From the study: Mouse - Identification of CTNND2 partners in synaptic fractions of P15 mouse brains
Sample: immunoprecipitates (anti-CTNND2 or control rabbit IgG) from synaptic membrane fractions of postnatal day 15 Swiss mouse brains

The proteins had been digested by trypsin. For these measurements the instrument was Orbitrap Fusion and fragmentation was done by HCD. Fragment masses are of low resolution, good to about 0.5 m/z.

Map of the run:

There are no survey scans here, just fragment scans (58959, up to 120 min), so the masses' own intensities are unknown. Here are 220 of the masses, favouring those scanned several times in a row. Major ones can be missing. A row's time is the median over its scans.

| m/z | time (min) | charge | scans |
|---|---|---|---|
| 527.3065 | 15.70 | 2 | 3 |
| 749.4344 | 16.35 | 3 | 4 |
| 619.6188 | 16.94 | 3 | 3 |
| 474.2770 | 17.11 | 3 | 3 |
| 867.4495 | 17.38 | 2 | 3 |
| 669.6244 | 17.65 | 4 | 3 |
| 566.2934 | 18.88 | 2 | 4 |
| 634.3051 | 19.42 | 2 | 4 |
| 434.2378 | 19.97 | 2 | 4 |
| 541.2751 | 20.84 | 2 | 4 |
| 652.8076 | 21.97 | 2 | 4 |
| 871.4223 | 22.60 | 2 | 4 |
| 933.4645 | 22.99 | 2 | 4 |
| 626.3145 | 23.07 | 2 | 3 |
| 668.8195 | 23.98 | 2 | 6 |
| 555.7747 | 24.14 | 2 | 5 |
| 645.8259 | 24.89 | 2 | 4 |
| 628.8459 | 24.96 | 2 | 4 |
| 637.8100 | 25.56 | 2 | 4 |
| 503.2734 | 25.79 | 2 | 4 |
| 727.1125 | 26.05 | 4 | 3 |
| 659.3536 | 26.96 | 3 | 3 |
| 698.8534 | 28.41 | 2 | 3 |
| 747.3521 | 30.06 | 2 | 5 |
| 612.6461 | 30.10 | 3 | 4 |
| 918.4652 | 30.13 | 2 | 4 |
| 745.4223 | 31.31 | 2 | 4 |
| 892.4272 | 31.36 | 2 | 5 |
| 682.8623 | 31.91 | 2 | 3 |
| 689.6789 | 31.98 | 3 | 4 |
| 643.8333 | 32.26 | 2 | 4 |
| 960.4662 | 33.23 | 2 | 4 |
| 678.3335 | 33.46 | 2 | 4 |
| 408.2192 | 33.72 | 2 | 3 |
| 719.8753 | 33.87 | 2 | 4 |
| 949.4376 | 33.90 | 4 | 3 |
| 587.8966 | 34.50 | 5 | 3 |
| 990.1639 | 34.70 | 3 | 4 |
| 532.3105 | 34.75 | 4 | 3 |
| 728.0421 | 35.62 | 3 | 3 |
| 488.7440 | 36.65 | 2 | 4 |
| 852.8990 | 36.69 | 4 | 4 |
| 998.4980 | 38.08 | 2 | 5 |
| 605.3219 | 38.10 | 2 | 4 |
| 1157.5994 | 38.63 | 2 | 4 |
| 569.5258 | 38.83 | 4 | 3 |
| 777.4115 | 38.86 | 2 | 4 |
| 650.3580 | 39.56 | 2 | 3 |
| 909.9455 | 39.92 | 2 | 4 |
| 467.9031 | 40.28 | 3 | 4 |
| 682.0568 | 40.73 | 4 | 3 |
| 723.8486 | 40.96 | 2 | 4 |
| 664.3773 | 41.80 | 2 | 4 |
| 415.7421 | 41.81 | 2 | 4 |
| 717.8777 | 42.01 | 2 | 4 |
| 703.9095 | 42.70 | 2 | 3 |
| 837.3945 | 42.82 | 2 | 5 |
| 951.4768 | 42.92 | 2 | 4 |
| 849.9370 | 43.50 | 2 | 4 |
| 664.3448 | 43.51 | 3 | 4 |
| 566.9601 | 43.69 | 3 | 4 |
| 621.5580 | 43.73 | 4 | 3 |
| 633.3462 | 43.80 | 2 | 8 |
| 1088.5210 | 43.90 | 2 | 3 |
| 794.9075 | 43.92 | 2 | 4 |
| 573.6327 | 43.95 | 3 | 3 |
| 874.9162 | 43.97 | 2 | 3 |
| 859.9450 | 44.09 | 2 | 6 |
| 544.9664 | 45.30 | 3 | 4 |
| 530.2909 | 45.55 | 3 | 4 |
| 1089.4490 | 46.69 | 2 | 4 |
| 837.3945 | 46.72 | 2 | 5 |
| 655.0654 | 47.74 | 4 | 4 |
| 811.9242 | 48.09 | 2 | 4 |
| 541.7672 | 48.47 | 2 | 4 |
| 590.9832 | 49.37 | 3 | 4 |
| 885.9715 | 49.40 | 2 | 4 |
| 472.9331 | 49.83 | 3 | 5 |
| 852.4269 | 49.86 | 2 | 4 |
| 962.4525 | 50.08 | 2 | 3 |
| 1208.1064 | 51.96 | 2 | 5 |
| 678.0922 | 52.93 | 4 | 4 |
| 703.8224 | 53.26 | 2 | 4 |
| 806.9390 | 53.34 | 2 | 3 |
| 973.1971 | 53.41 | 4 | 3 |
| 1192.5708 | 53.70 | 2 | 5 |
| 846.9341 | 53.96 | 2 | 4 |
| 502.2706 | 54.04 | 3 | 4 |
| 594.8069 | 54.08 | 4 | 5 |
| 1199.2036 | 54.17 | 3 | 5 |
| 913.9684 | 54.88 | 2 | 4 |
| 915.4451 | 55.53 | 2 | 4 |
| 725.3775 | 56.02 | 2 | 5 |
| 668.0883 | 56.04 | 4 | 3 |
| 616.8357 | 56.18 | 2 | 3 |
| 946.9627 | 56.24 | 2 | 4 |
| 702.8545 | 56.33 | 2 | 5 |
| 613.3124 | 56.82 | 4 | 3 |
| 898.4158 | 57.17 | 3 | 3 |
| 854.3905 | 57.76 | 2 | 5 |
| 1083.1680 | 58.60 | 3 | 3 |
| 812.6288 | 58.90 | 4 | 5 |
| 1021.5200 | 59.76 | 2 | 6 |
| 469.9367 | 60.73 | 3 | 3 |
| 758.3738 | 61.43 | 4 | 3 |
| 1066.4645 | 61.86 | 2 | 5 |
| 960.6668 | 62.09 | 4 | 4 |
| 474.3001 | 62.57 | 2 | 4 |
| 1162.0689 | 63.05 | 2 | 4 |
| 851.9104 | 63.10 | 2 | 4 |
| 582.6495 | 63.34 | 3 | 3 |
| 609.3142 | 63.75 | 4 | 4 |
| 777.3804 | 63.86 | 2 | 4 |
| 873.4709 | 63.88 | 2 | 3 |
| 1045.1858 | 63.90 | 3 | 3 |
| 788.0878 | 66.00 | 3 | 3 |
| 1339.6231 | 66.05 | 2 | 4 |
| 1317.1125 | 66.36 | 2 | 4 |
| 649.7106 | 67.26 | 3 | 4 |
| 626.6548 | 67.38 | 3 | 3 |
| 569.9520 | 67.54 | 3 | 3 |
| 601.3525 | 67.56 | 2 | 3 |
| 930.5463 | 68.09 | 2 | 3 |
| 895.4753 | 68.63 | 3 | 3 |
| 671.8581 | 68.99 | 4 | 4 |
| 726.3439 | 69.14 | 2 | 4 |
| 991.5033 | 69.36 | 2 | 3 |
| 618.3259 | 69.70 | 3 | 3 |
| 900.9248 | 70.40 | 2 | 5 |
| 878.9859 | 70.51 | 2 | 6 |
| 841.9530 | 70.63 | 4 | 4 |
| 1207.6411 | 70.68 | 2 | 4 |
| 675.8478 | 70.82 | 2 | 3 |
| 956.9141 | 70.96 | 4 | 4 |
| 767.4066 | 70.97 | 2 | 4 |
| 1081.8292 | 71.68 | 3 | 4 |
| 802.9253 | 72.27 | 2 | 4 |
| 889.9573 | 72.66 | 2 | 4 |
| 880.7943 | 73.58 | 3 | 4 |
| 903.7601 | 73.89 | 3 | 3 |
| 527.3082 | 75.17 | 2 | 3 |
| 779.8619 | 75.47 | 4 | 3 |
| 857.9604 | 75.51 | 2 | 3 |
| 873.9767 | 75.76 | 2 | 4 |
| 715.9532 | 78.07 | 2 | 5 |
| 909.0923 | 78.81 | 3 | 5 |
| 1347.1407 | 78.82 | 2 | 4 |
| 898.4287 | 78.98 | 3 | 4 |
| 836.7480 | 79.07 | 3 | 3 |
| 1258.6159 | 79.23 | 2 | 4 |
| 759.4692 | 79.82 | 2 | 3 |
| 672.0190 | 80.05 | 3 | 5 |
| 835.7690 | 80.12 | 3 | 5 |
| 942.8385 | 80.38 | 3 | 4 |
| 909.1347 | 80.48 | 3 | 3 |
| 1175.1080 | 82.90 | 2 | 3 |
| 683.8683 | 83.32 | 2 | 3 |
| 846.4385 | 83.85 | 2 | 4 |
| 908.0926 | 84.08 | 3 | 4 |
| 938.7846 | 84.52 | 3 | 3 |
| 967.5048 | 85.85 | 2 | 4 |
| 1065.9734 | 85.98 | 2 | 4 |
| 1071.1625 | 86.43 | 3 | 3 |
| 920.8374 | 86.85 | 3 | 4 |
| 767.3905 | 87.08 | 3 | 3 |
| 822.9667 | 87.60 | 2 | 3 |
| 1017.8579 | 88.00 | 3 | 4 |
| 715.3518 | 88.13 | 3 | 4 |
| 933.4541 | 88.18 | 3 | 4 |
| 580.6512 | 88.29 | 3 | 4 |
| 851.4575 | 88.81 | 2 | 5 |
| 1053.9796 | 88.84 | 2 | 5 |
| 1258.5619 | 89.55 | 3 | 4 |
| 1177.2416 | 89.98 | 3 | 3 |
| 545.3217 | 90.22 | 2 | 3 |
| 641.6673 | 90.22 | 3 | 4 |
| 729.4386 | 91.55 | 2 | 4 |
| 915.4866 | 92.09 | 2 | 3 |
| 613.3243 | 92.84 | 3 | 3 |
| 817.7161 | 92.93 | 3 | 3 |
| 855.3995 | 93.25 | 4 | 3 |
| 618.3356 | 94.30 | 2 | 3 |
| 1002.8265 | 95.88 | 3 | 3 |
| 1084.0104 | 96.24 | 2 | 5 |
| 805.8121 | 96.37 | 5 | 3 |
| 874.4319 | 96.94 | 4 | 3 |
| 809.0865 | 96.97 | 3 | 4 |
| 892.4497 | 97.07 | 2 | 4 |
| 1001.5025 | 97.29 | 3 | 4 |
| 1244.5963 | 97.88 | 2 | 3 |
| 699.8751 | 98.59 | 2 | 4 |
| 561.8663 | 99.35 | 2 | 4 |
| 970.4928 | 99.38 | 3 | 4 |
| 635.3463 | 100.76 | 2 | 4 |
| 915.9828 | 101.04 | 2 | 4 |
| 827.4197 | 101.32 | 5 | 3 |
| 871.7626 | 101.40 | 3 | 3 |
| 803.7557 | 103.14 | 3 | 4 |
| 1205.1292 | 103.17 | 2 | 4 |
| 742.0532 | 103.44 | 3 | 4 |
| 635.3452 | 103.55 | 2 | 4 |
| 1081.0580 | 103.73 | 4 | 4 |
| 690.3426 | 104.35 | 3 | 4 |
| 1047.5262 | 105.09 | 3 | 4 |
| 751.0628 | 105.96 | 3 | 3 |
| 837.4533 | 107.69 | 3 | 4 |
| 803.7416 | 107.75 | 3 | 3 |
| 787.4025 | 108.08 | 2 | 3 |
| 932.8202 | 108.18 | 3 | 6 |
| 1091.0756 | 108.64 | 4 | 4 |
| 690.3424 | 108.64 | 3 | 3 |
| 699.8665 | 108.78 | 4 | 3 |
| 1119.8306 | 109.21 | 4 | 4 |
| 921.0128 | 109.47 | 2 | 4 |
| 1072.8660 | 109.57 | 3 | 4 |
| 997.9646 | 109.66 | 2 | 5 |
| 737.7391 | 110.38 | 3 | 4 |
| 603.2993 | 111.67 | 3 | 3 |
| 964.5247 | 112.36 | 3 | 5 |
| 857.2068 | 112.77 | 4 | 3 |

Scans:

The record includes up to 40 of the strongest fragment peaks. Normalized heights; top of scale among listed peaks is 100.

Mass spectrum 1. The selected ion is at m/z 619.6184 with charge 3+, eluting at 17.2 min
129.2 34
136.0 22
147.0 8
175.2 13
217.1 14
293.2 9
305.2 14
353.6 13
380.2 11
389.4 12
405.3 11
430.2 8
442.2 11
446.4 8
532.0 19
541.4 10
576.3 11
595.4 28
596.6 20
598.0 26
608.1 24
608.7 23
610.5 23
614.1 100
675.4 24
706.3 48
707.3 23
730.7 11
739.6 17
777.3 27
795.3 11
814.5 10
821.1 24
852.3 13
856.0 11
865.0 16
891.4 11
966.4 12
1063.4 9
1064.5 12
Ion assignments:
129.2	y_1-18
136.0	imm(Y)
147.0	y_1
305.2	y_3
442.2	y_4
446.4	y_8^2
532.0	y_10^2 or b_10-18^2
576.3	b_11^2
675.4	y_13^2
706.3	y_6
707.3	y_6+i
795.3	b_7
814.5	y_15^2
852.3	b_8
856.0	b_16^2 or y_16-18^2
865.0	y_16^2
891.4	y_8
966.4	b_9
1063.4	b_10-17
Best hit: KTDYESAGNNATYHGTK, 0.99
From: Catenin delta-2 (Ctnnd2, O35927)

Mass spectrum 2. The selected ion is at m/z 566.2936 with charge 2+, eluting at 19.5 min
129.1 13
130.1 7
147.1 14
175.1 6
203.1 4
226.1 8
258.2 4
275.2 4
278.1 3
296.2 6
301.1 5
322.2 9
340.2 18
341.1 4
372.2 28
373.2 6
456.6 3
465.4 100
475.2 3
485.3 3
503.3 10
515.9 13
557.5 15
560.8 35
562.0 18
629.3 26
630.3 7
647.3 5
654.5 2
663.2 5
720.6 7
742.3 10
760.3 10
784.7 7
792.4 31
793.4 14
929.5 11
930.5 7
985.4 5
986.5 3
Ion assignments:
129.1	y_1-18
147.1	y_1
175.1	a_2
203.1	b_2
258.2	y_2-17
275.2	y_2
322.2	b_3-18
340.2	b_3
372.2	y_3
373.2	y_3+i
465.4	y_8^2
475.2	a_4
503.3	b_4
515.9	y_9^2
557.5	parent-18^2
629.3	y_6
647.3	b_6
742.3	b_7-18
760.3	b_7
792.4	y_7
793.4	y_7+i
929.5	y_8
930.5	y_8+i
985.4	b_9
986.5	b_9+i
Best hit: TTHYGSLPQK, 0.99
From: Isoform 4 of Myelin basic protein (Mbp, P04370-4) (or a close relative)

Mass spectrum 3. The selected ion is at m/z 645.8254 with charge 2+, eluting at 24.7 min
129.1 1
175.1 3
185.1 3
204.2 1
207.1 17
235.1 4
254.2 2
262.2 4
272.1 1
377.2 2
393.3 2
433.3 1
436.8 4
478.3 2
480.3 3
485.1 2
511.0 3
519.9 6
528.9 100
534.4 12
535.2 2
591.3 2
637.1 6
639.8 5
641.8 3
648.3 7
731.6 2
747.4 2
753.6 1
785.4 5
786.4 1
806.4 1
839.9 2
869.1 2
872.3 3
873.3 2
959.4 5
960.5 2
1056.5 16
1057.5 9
Ion assignments:
175.1	y_1
207.1	a_2
235.1	b_2
377.2	y_3
393.3	y_7^2
436.8	y_8^2
480.3	y_9^2
519.9	y_10-18^2
528.9	y_10^2
591.3	y_5
648.3	y_6
872.3	y_8
873.3	y_8+i
959.4	y_9
960.5	y_9+i
1056.5	y_10
1057.5	y_10+i
Best hit: SFPSSHGLTTTR, 0.99
From: SRC kinase signaling inhibitor 1 (Srcin1, Q9QWI6)

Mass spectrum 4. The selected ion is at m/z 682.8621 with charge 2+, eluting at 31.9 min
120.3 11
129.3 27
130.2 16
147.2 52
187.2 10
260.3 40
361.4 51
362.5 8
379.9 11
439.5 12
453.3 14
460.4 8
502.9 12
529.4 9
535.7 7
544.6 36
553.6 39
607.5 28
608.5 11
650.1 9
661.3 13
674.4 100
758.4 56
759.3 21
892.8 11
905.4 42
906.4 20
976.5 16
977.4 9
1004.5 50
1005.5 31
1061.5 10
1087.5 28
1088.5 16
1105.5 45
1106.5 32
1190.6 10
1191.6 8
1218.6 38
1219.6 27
Ion assignments:
120.3	imm(F)
129.3	a_1 or y_1-18
147.2	y_1
260.3	y_2
361.4	y_3
362.5	y_3+i
379.9	b_7^2
453.3	b_8^2
460.4	y_4
502.9	b_9^2
529.4	b_5
607.5	y_5
608.5	y_5+i
758.4	b_7
759.3	b_7+i
905.4	b_8
906.4	b_8+i
976.5	a_9
1004.5	b_9
1005.5	b_9+i
1087.5	b_10-18
1105.5	b_10
1106.5	b_10+i
1190.6	y_11-18 or a_11
1218.6	b_11
1219.6	b_11+i
Best hit: RTAAENDFVTLK, 0.99
From: Keratin, type II cytoskeletal 2 epidermal (KRT2, P35908, Homo sapiens) (or a close relative), a common contaminant

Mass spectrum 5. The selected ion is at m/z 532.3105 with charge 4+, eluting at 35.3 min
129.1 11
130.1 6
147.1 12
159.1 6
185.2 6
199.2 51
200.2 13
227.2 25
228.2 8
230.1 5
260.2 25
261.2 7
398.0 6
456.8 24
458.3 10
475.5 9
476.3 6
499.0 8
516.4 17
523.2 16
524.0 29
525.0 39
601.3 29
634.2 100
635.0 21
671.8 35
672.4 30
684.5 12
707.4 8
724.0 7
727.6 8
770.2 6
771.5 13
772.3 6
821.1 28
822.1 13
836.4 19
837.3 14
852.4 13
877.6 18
Ion assignments:
129.1	y_1-18
147.1	y_1
199.2	a_2
227.2	b_2
260.2	y_2
525.0	y_9^2
601.3	y_16^3
634.2	y_17^3
671.8	y_18^3
Best hit: ILVQARPGQDIRPIGHDIK, 0.90
From: Gephyrin (Gphn, Q8BUV3)

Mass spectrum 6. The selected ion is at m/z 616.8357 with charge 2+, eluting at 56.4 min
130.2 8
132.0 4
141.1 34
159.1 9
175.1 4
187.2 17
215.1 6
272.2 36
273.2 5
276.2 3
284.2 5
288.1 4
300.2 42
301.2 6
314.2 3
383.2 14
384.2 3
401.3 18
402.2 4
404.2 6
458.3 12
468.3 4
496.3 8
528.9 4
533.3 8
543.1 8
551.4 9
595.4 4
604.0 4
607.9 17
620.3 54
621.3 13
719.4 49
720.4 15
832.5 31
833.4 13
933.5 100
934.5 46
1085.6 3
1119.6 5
Ion assignments:
159.1	imm(W)
175.1	y_1
272.2	a_2
276.2	y_2
300.2	b_2
383.2	b_3-18
401.3	b_3
402.2	b_3+i
404.2	y_3
458.3	y_8-18^2
496.3	b_4-18
533.3	y_4
551.4	y_9-18^2
595.4	b_5-18
607.9	parent-18^2
620.3	y_5
621.3	y_5+i
719.4	y_6
720.4	y_6+i
832.5	y_7
833.4	y_7+i
933.5	y_8
934.5	y_8+i
1119.6	y_9
Best hit: LWTLVSEQTR, 0.99
From: Large ribosomal subunit protein uL15 (Rpl27a, P14115)

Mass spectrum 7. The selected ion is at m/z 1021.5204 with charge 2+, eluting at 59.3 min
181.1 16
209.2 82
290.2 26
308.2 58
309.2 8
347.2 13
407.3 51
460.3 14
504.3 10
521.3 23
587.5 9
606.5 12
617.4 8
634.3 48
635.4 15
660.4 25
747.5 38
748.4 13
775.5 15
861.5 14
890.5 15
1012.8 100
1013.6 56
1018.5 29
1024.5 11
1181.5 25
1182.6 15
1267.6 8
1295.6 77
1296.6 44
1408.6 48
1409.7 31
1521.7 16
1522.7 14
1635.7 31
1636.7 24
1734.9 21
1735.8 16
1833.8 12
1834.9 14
Ion assignments:
181.1	a_2
209.2	b_2
290.2	b_3-18
308.2	b_3
347.2	y_3
407.3	b_4
460.3	y_4
504.3	b_5-17
521.3	b_5
606.5	a_6
617.4	b_6-17
634.3	b_6
635.4	b_6+i
660.4	y_6
747.5	b_7
748.4	b_7+i
775.5	y_7
861.5	b_8
890.5	y_8
1012.8	parent-18^2
1018.5	y_9
1024.5	b_9
1181.5	y_10
1182.6	y_10+i
1267.6	b_11
1295.6	y_11
1296.6	y_11+i
1408.6	y_12
1409.7	y_12+i
1521.7	y_13
1522.7	y_13+i
1635.7	y_14
1636.7	y_14+i
1734.9	y_15
1735.8	y_15+i
1833.8	y_16
1834.9	y_16+i
Best hit: HAVVNLINYQDDAELATR, 0.99
From: Catenin beta-1 (Ctnnb1, Q02248)

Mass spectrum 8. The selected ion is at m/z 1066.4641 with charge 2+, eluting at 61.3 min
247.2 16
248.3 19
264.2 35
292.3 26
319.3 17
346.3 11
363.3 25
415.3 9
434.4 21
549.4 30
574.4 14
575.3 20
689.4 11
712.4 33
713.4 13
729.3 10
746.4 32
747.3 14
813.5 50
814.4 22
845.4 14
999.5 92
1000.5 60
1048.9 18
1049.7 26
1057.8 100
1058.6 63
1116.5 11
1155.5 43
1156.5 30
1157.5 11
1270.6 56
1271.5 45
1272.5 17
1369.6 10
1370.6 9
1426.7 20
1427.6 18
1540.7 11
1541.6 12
Ion assignments:
248.3	y_2
264.2	a_2
292.3	b_2
319.3	y_3
346.3	b_3-17
363.3	b_3
434.4	y_4
549.4	y_5
574.4	b_5-18
575.3	b_5-17
689.4	b_6-17
712.4	y_6
713.4	y_6+i
746.4	b_7-17
747.3	b_7-17+i
813.5	y_7
814.4	y_7+i
845.4	b_8-17
999.5	y_8
1000.5	y_8+i
1057.8	parent-18^2
1116.5	b_11-17
1155.5	y_10
1156.5	y_10+i
1270.6	y_11
1271.5	y_11+i
1369.6	y_12
1370.6	y_12+i
1426.7	y_13
1427.6	y_13+i
1540.7	y_14
1541.6	y_14+i
Best hit: QYANDNGVDGVWTYDDATK, 0.99
From: Immunoglobulin G-binding protein G (spg, P06654, Streptococcus sp.), a common contaminant

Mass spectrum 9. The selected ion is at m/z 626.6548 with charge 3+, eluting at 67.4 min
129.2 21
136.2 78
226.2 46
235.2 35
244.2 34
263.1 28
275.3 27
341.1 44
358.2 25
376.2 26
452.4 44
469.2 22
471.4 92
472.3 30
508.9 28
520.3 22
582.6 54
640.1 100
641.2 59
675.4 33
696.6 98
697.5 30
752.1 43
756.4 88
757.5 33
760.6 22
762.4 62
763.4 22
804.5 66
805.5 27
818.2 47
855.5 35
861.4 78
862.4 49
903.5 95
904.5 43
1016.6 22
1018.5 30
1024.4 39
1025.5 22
Ion assignments:
244.2	b_2
275.3	y_2
341.1	b_3-18
358.2	b_6^2
452.4	y_8^2
469.2	b_4-18
508.9	y_9^2
582.6	y_10^2
640.1	y_11^2
675.4	y_6
696.6	y_12^2
760.6	y_13^2
804.5	y_7
805.5	y_7+i
818.2	y_14^2
903.5	y_8
904.5	y_8+i
1016.6	y_9
Best hit: ENDQLDFIVETEGLKK, 0.99
From: Tripartite motif-containing protein 2 (Trim2, Q9ESN6)

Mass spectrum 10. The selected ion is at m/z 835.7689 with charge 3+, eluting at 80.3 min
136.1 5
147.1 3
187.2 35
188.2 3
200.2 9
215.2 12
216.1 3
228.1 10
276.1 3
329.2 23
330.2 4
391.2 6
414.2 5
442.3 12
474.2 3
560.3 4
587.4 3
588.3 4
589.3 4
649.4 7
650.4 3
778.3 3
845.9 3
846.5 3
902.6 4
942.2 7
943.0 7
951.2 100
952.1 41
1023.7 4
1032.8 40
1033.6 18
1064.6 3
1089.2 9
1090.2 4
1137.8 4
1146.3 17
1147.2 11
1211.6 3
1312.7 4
Ion assignments:
136.1	imm(Y)
147.1	y_1
187.2	a_2
215.2	b_2
276.1	y_2
329.2	b_3
414.2	a_4
442.3	b_4
587.4	b_5-18
649.4	y_5
650.4	y_5+i
778.3	y_6
845.9	y_14^2
902.6	y_15^2
951.2	y_16^2
1032.8	y_17^2
1064.6	y_9
1089.2	y_18^2
1146.3	y_19^2
1211.6	y_10
1312.7	y_11
Best hit: TINLYPLTNYTFGTKEPLYEK, 0.99
From: Cleavage and polyadenylation specificity factor subunit 5 (Nudt21, Q9CQF3)

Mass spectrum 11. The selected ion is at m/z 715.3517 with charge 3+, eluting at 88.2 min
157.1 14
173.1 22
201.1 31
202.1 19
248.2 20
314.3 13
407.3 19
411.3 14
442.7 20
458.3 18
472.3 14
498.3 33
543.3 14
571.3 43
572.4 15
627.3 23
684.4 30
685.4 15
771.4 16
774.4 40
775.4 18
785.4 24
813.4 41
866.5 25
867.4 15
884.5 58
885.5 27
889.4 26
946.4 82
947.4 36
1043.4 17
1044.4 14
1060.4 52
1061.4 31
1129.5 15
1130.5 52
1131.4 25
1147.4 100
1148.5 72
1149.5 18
Ion assignments:
173.1	a_2
201.1	b_2
248.2	y_2
314.3	y_5^2
407.3	b_7^2
411.3	y_3
442.7	b_8^2
458.3	b_4
498.3	y_4
543.3	a_5 or b_10^2
571.3	b_5
572.4	b_5+i
627.3	y_5
684.4	b_6
685.4	b_6+i
774.4	y_6
775.4	y_6+i
785.4	a_7
813.4	b_7
866.5	b_8-18
884.5	b_8
885.5	b_8+i
889.4	y_7
946.4	y_8
947.4	y_8+i
1043.4	y_9-17
1060.4	y_9
1061.4	y_9+i
1147.4	y_10
1148.5	y_10+i
Best hit: VTEQLIEAISNGDFESYTK, 0.99
From: Calcium/calmodulin-dependent protein kinase type II subunit alpha (Camk2a, P11798)

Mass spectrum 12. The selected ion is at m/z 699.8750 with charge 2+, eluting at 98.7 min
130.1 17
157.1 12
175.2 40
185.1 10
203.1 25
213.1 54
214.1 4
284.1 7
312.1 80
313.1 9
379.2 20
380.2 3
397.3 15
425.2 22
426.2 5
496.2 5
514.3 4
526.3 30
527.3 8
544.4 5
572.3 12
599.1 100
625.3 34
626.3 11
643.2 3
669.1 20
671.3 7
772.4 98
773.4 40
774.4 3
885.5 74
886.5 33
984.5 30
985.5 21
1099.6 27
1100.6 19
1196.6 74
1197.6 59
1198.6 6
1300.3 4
Ion assignments:
157.1	y_1-18
175.2	y_1 or a_2
185.1	b_2-18
203.1	b_2
379.2	y_3
380.2	y_3+i
496.2	b_5-18
514.3	b_5
526.3	y_4
527.3	y_4+i
599.1	y_10^2
625.3	y_5
626.3	y_5+i
772.4	y_6
773.4	y_6+i
774.4	b_7
885.5	y_7
886.5	y_7+i
984.5	y_8
985.5	y_8+i
1099.6	y_9
1100.6	y_9+i
1196.6	y_10
1197.6	y_10+i
Best hit: TTPDVIFVFGFR, 0.99
From: Small ribosomal subunit protein eS24 (Rps24, P62849)

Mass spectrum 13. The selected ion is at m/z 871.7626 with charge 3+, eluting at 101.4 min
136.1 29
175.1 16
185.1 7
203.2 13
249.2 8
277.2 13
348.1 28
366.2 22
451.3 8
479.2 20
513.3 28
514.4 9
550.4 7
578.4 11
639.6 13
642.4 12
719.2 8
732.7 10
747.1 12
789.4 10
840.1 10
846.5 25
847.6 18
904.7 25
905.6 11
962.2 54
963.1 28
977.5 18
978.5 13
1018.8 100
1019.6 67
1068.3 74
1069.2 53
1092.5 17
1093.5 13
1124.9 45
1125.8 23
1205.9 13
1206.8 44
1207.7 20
Ion assignments:
136.1	imm(Y)
175.1	y_1
185.1	b_2-18
203.2	b_2
348.1	b_3-18
366.2	b_3
451.3	a_4
479.2	b_4
513.3	y_4
514.4	y_4+i
550.4	a_5
578.4	b_5
639.6	b_11^2
642.4	y_5
747.1	y_12^2
789.4	y_6
840.1	y_14^2
846.5	y_7
847.6	y_7+i
904.7	y_15^2
962.2	y_16^2
977.5	y_8
978.5	y_8+i
1018.8	y_17^2
1068.3	y_18^2
1092.5	y_9
1093.5	y_9+i
1124.9	y_19^2
1205.9	y_20^2
Best hit: TTYLVLDEADRMLDMGFEPQIR, 0.99
From: Probable ATP-dependent RNA helicase DDX5 (Ddx5, Q61656)

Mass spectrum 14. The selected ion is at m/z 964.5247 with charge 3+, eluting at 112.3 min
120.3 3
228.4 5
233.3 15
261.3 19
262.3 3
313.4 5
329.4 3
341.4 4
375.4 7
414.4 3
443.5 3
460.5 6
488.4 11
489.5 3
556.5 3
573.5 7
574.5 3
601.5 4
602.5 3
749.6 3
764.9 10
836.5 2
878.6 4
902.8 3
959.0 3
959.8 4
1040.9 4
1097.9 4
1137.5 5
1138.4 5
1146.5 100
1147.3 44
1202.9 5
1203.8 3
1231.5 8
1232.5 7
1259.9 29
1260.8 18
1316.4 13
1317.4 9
Ion assignments:
120.3	imm(F)
233.3	a_2
261.3	b_2
375.4	y_7^2
414.4	y_4
460.5	a_5
488.4	b_5
489.5	b_5+i
573.5	a_6
601.5	b_6
749.6	y_7
902.8	y_16^2
1040.9	y_18^2
1097.9	y_19^2
1146.5	y_20^2
1231.5	y_22^2
1316.4	y_24^2
Best hit: LFIGGLPNYLNDDQVKELLTSFGPLK, 0.99
From: Splicing factor U2AF 65 kDa subunit (U2af2, P26369)

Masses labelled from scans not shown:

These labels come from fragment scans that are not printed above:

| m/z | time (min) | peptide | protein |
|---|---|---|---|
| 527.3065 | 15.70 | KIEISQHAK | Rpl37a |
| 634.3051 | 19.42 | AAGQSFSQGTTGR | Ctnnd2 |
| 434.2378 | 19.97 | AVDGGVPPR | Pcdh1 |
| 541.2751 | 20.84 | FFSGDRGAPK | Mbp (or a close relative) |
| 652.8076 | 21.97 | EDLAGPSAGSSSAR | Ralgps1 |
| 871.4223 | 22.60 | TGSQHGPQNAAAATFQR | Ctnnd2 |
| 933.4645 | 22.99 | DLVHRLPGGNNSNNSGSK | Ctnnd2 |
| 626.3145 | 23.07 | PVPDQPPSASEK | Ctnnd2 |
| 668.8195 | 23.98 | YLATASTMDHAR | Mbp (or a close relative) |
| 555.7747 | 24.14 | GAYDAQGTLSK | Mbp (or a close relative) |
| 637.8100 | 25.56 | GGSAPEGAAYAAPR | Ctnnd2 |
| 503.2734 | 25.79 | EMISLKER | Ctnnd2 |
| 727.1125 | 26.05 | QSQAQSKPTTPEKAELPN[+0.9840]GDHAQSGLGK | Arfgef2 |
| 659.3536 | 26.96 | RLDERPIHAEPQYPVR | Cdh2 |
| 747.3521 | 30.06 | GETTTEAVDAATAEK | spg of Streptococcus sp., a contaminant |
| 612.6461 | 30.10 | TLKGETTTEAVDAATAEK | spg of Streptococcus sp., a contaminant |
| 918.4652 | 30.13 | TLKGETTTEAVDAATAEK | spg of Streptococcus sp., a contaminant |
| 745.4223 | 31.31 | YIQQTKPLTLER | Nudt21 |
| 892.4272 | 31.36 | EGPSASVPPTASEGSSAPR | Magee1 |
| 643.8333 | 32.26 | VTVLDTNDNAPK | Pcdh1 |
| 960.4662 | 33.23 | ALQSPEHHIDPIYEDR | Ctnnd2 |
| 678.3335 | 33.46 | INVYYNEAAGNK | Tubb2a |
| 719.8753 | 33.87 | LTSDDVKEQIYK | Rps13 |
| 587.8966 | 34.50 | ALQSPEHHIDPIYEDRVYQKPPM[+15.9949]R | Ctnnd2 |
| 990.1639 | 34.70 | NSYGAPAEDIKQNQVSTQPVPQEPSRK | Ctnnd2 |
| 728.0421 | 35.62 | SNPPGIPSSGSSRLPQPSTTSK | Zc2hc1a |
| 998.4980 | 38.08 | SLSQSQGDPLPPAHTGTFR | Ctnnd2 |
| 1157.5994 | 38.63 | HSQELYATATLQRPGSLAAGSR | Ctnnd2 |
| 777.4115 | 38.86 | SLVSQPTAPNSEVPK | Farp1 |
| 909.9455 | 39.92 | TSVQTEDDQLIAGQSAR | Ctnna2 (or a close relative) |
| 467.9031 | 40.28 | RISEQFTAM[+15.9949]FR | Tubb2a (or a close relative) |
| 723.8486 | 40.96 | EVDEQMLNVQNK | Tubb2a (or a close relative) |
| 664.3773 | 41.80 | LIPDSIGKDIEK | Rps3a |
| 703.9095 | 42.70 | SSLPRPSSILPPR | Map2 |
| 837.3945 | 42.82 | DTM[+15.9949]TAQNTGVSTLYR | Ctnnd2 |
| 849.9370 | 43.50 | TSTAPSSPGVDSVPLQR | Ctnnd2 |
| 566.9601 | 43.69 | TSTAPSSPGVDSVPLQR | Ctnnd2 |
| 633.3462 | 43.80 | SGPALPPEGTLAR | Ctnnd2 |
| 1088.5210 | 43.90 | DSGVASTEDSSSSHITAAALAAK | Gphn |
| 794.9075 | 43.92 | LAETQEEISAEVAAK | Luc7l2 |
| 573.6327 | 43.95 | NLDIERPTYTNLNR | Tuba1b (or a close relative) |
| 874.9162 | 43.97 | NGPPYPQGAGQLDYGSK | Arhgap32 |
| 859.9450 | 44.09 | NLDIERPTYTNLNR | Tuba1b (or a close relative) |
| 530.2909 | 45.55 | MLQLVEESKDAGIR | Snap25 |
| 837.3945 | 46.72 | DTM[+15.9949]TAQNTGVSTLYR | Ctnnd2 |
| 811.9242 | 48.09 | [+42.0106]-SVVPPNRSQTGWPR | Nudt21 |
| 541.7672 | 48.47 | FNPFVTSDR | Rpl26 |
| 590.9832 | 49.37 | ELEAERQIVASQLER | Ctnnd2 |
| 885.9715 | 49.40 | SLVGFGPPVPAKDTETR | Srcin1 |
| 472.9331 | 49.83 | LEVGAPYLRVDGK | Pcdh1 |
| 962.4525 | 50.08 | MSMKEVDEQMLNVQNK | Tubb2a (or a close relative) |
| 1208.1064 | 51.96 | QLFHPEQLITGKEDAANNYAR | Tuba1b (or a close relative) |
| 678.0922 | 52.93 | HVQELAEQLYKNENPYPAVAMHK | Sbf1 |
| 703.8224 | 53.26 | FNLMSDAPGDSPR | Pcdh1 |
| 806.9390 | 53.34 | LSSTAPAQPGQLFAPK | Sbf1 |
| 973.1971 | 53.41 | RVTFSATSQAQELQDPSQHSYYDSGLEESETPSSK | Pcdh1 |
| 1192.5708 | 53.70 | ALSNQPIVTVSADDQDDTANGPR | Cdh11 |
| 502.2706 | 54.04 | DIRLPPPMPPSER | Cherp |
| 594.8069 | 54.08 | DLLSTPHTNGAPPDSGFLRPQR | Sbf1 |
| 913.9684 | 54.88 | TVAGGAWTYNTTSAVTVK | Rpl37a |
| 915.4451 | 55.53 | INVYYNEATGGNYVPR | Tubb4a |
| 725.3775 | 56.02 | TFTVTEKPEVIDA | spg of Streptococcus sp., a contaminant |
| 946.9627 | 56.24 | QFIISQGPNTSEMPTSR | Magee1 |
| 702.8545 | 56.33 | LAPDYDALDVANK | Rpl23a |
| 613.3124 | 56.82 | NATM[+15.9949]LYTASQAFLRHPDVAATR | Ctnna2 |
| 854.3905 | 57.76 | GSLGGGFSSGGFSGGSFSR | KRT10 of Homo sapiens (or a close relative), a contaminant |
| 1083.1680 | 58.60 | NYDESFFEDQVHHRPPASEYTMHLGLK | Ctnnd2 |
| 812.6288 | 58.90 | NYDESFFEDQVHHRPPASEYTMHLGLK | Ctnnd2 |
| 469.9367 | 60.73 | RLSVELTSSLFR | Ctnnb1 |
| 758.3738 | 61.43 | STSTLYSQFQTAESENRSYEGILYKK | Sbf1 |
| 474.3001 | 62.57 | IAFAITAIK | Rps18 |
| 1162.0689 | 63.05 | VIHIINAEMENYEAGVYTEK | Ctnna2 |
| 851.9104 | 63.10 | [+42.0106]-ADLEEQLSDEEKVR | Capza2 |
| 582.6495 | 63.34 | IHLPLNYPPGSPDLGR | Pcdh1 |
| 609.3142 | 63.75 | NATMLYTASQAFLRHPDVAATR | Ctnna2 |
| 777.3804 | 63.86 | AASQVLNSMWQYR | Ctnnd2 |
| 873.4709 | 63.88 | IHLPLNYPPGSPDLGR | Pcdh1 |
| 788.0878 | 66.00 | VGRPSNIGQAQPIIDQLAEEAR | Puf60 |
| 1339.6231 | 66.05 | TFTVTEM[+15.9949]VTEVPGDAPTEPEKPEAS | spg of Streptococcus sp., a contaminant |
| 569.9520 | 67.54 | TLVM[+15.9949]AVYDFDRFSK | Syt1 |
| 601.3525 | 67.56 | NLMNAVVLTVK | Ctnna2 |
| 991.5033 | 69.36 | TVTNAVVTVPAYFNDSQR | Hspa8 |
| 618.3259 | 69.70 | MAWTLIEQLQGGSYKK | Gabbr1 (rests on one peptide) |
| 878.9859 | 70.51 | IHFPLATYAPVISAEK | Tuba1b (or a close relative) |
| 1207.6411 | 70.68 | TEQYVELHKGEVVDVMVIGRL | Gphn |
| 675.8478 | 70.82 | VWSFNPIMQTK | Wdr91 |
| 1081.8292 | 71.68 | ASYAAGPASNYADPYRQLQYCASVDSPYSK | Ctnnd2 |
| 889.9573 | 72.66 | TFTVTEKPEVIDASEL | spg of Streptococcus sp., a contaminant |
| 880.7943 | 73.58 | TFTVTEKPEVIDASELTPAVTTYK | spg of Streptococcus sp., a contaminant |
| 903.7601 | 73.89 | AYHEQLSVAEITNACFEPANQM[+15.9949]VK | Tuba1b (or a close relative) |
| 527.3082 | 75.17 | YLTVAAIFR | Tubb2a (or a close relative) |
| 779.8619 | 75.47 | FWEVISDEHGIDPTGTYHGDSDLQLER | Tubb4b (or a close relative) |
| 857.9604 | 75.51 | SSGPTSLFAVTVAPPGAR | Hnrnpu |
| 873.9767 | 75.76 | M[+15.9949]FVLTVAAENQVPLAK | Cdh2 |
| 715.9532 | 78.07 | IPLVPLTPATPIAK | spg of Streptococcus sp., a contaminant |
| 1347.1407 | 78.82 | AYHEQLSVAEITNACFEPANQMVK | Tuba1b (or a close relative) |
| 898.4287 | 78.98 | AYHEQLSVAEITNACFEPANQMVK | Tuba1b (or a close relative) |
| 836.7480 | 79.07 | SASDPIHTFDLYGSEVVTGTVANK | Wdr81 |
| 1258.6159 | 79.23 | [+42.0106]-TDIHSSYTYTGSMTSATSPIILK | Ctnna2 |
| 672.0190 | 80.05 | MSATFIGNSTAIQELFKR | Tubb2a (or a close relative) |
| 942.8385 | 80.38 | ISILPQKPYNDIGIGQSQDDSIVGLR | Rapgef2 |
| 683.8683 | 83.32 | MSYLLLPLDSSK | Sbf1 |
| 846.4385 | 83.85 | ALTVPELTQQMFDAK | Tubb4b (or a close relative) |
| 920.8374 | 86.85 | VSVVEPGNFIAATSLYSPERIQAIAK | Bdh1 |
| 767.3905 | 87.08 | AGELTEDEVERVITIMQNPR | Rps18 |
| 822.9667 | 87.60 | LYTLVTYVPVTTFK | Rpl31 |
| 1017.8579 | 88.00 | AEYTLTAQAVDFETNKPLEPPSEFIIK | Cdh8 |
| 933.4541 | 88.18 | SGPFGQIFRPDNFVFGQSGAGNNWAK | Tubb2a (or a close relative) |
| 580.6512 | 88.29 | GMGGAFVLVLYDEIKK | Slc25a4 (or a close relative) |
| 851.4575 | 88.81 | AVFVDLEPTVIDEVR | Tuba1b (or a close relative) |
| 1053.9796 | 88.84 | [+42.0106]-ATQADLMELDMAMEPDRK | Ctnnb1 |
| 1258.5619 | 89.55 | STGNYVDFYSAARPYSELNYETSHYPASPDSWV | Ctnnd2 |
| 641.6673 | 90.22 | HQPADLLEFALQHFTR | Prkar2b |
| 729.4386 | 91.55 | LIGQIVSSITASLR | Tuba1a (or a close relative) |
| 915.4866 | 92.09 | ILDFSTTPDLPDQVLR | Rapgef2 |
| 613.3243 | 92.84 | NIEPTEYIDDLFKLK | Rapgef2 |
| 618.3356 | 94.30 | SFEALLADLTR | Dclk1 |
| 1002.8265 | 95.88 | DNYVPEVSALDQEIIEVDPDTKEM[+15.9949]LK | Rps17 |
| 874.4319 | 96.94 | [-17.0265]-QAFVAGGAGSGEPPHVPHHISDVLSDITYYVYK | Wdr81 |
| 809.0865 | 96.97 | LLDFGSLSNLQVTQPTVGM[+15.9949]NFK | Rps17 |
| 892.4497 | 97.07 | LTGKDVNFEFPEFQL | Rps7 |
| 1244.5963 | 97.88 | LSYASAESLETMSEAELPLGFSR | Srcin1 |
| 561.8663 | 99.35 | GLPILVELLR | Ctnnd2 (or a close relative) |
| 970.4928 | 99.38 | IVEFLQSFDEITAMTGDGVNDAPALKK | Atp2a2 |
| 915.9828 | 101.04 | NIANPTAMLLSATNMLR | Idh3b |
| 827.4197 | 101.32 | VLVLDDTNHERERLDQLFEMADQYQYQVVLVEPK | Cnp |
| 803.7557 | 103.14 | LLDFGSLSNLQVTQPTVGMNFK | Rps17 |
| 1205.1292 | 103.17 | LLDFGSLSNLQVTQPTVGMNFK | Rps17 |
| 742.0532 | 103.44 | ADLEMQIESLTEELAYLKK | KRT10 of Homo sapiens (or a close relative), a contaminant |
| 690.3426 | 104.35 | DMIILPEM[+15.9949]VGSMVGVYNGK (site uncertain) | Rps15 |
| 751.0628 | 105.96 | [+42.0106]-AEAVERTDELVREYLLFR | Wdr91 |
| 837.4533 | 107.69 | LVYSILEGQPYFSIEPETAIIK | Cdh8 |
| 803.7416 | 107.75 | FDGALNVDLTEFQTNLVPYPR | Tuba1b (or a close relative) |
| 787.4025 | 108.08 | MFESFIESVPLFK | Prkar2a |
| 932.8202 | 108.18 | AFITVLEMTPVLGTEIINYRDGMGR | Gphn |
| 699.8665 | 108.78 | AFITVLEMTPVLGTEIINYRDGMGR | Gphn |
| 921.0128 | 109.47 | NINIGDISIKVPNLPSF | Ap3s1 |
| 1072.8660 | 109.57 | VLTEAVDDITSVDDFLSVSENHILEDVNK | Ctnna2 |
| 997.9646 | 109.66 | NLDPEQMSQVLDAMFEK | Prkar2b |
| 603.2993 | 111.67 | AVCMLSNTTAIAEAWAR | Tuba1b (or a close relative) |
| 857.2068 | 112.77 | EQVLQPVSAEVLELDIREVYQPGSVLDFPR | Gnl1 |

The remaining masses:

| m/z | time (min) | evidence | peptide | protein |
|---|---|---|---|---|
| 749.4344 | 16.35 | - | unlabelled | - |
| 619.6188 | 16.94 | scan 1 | KTDYESAGNNATYHGTK | Ctnnd2 |
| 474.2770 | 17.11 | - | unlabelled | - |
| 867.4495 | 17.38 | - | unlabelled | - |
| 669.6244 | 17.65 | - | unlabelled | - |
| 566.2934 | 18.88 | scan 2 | TTHYGSLPQK | Mbp (or a close relative) |
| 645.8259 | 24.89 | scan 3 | SFPSSHGLTTTR | Srcin1 |
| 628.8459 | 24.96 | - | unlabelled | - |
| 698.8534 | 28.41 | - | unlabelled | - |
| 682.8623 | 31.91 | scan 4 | RTAAENDFVTLK | KRT2 of Homo sapiens (or a close relative), a contaminant |
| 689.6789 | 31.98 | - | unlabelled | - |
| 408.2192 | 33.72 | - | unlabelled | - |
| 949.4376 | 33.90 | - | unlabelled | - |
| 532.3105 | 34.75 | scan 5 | ILVQARPGQDIRPIGHDIK | Gphn |
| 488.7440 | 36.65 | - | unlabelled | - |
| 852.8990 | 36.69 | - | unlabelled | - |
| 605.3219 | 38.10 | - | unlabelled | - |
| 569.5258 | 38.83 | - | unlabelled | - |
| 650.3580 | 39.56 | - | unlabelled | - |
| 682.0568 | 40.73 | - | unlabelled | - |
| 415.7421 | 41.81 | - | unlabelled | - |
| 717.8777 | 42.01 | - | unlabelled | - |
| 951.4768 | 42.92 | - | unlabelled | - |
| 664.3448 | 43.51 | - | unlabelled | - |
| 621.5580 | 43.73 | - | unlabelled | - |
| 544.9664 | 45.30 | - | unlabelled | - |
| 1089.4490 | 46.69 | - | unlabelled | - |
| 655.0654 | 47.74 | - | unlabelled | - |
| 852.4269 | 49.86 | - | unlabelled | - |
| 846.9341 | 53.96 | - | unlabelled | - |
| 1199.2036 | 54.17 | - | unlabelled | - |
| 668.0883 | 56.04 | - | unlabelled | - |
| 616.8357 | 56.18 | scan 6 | LWTLVSEQTR | Rpl27a |
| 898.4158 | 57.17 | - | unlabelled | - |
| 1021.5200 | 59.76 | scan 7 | HAVVNLINYQDDAELATR | Ctnnb1 |
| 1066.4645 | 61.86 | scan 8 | QYANDNGVDGVWTYDDATK | spg of Streptococcus sp., a contaminant |
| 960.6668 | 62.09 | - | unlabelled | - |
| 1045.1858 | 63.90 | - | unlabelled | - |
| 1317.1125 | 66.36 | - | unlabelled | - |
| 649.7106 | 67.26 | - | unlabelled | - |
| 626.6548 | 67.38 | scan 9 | ENDQLDFIVETEGLKK | Trim2 |
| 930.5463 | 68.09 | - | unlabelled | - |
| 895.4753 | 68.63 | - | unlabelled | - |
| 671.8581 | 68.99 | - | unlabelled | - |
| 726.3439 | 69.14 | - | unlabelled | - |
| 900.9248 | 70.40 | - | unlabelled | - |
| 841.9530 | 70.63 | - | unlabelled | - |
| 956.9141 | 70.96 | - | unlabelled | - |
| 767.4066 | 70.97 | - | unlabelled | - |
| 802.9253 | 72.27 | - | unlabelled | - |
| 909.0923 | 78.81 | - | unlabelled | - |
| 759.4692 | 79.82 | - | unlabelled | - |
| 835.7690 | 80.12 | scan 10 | TINLYPLTNYTFGTKEPLYEK | Nudt21 |
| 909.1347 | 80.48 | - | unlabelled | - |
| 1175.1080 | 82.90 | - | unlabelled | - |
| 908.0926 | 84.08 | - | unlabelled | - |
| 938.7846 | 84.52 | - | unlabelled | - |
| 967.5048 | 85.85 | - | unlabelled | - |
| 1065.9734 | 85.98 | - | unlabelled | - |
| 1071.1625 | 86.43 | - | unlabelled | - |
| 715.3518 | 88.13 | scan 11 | VTEQLIEAISNGDFESYTK | Camk2a |
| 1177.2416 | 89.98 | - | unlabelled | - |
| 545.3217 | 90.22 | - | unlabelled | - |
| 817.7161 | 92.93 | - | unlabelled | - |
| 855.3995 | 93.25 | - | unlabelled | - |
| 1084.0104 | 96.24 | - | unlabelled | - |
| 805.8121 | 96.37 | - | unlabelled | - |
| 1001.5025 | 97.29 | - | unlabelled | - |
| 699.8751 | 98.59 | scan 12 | TTPDVIFVFGFR | Rps24 |
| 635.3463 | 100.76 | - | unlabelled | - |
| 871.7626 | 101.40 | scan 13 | TTYLVLDEADRMLDMGFEPQIR | Ddx5 |
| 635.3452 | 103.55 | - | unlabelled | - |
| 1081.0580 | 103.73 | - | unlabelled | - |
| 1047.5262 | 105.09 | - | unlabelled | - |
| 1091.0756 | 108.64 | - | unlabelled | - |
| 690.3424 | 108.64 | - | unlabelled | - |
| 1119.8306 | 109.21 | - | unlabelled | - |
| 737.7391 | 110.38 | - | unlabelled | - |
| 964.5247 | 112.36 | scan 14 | LFIGGLPNYLNDDQVKELLTSFGPLK | U2af2 |

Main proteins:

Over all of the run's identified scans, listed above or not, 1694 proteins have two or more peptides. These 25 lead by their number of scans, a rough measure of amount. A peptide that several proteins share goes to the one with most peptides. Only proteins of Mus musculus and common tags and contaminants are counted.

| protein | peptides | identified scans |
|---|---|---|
| Catenin delta-2 (Ctnnd2, O35927) | 104 | 347 |
| Tubulin beta-2A chain (Tubb2a, Q7TMM9) | 42 | 330 |
| Myotubularin-related protein 5 (Sbf1, Q6ZPE2) | 110 | 295 |
| Rap guanine nucleotide exchange factor 2 (Rapgef2, Q8CHG7) | 105 | 216 |
| Catenin alpha-2 (Ctnna2, Q61301) | 77 | 214 |
| Gephyrin (Gphn, Q8BUV3) | 50 | 201 |
| Tubulin alpha-1B chain (Tuba1b, P05213) (or a close relative) | 35 | 182 |
| Protocadherin 1 (Pcdh1, F7BJK1) | 49 | 154 |
| Large ribosomal subunit protein uL23 (Rpl23a, P62751) | 22 | 151 |
| SRC kinase signaling inhibitor 1 (Srcin1, Q9QWI6) | 93 | 150 |
| Immunoglobulin G-binding protein G (spg, P06654, Streptococcus sp.), a common contaminant | 45 | 142 |
| Catenin beta-1 (Ctnnb1, Q02248) | 37 | 140 |
| Microtubule-associated protein 2 (Map2, P20357) | 81 | 132 |
| A-kinase anchor protein 5 (Akap5, D3YVF0) | 48 | 119 |
| Rab-like protein 6 (Rabl6, Q5U3K5) | 47 | 119 |
| WD repeat-containing protein 81 (Wdr81, Q5ND34) | 64 | 117 |
| Synaptopodin (Synpo, Q8CC35) | 43 | 112 |
| Brefeldin A-inhibited guanine nucleotide-exchange protein 2 (Arfgef2, A2A5R2) | 65 | 111 |
| Cytoplasmic dynein 1 heavy chain 1 (Dync1h1, Q9JHU4) | 84 | 103 |
| AP-3 complex subunit delta-1 (Ap3d1, O54774) | 52 | 101 |
| Heat shock cognate 71 kDa protein (Hspa8, P63017) | 45 | 100 |
| Band 4.1-like protein 3 (Epb41l3, Q9WV92) | 51 | 98 |
| Ubiquitin-associated protein 2-like (Ubap2l, Q80X50) | 42 | 98 |
| Keratin, type I cytoskeletal 10 (KRT10, P13645, Homo sapiens), a common contaminant | 38 | 96 |
| DmX-like protein 2 (Dmxl2, Q8BPN8) | 67 | 95 |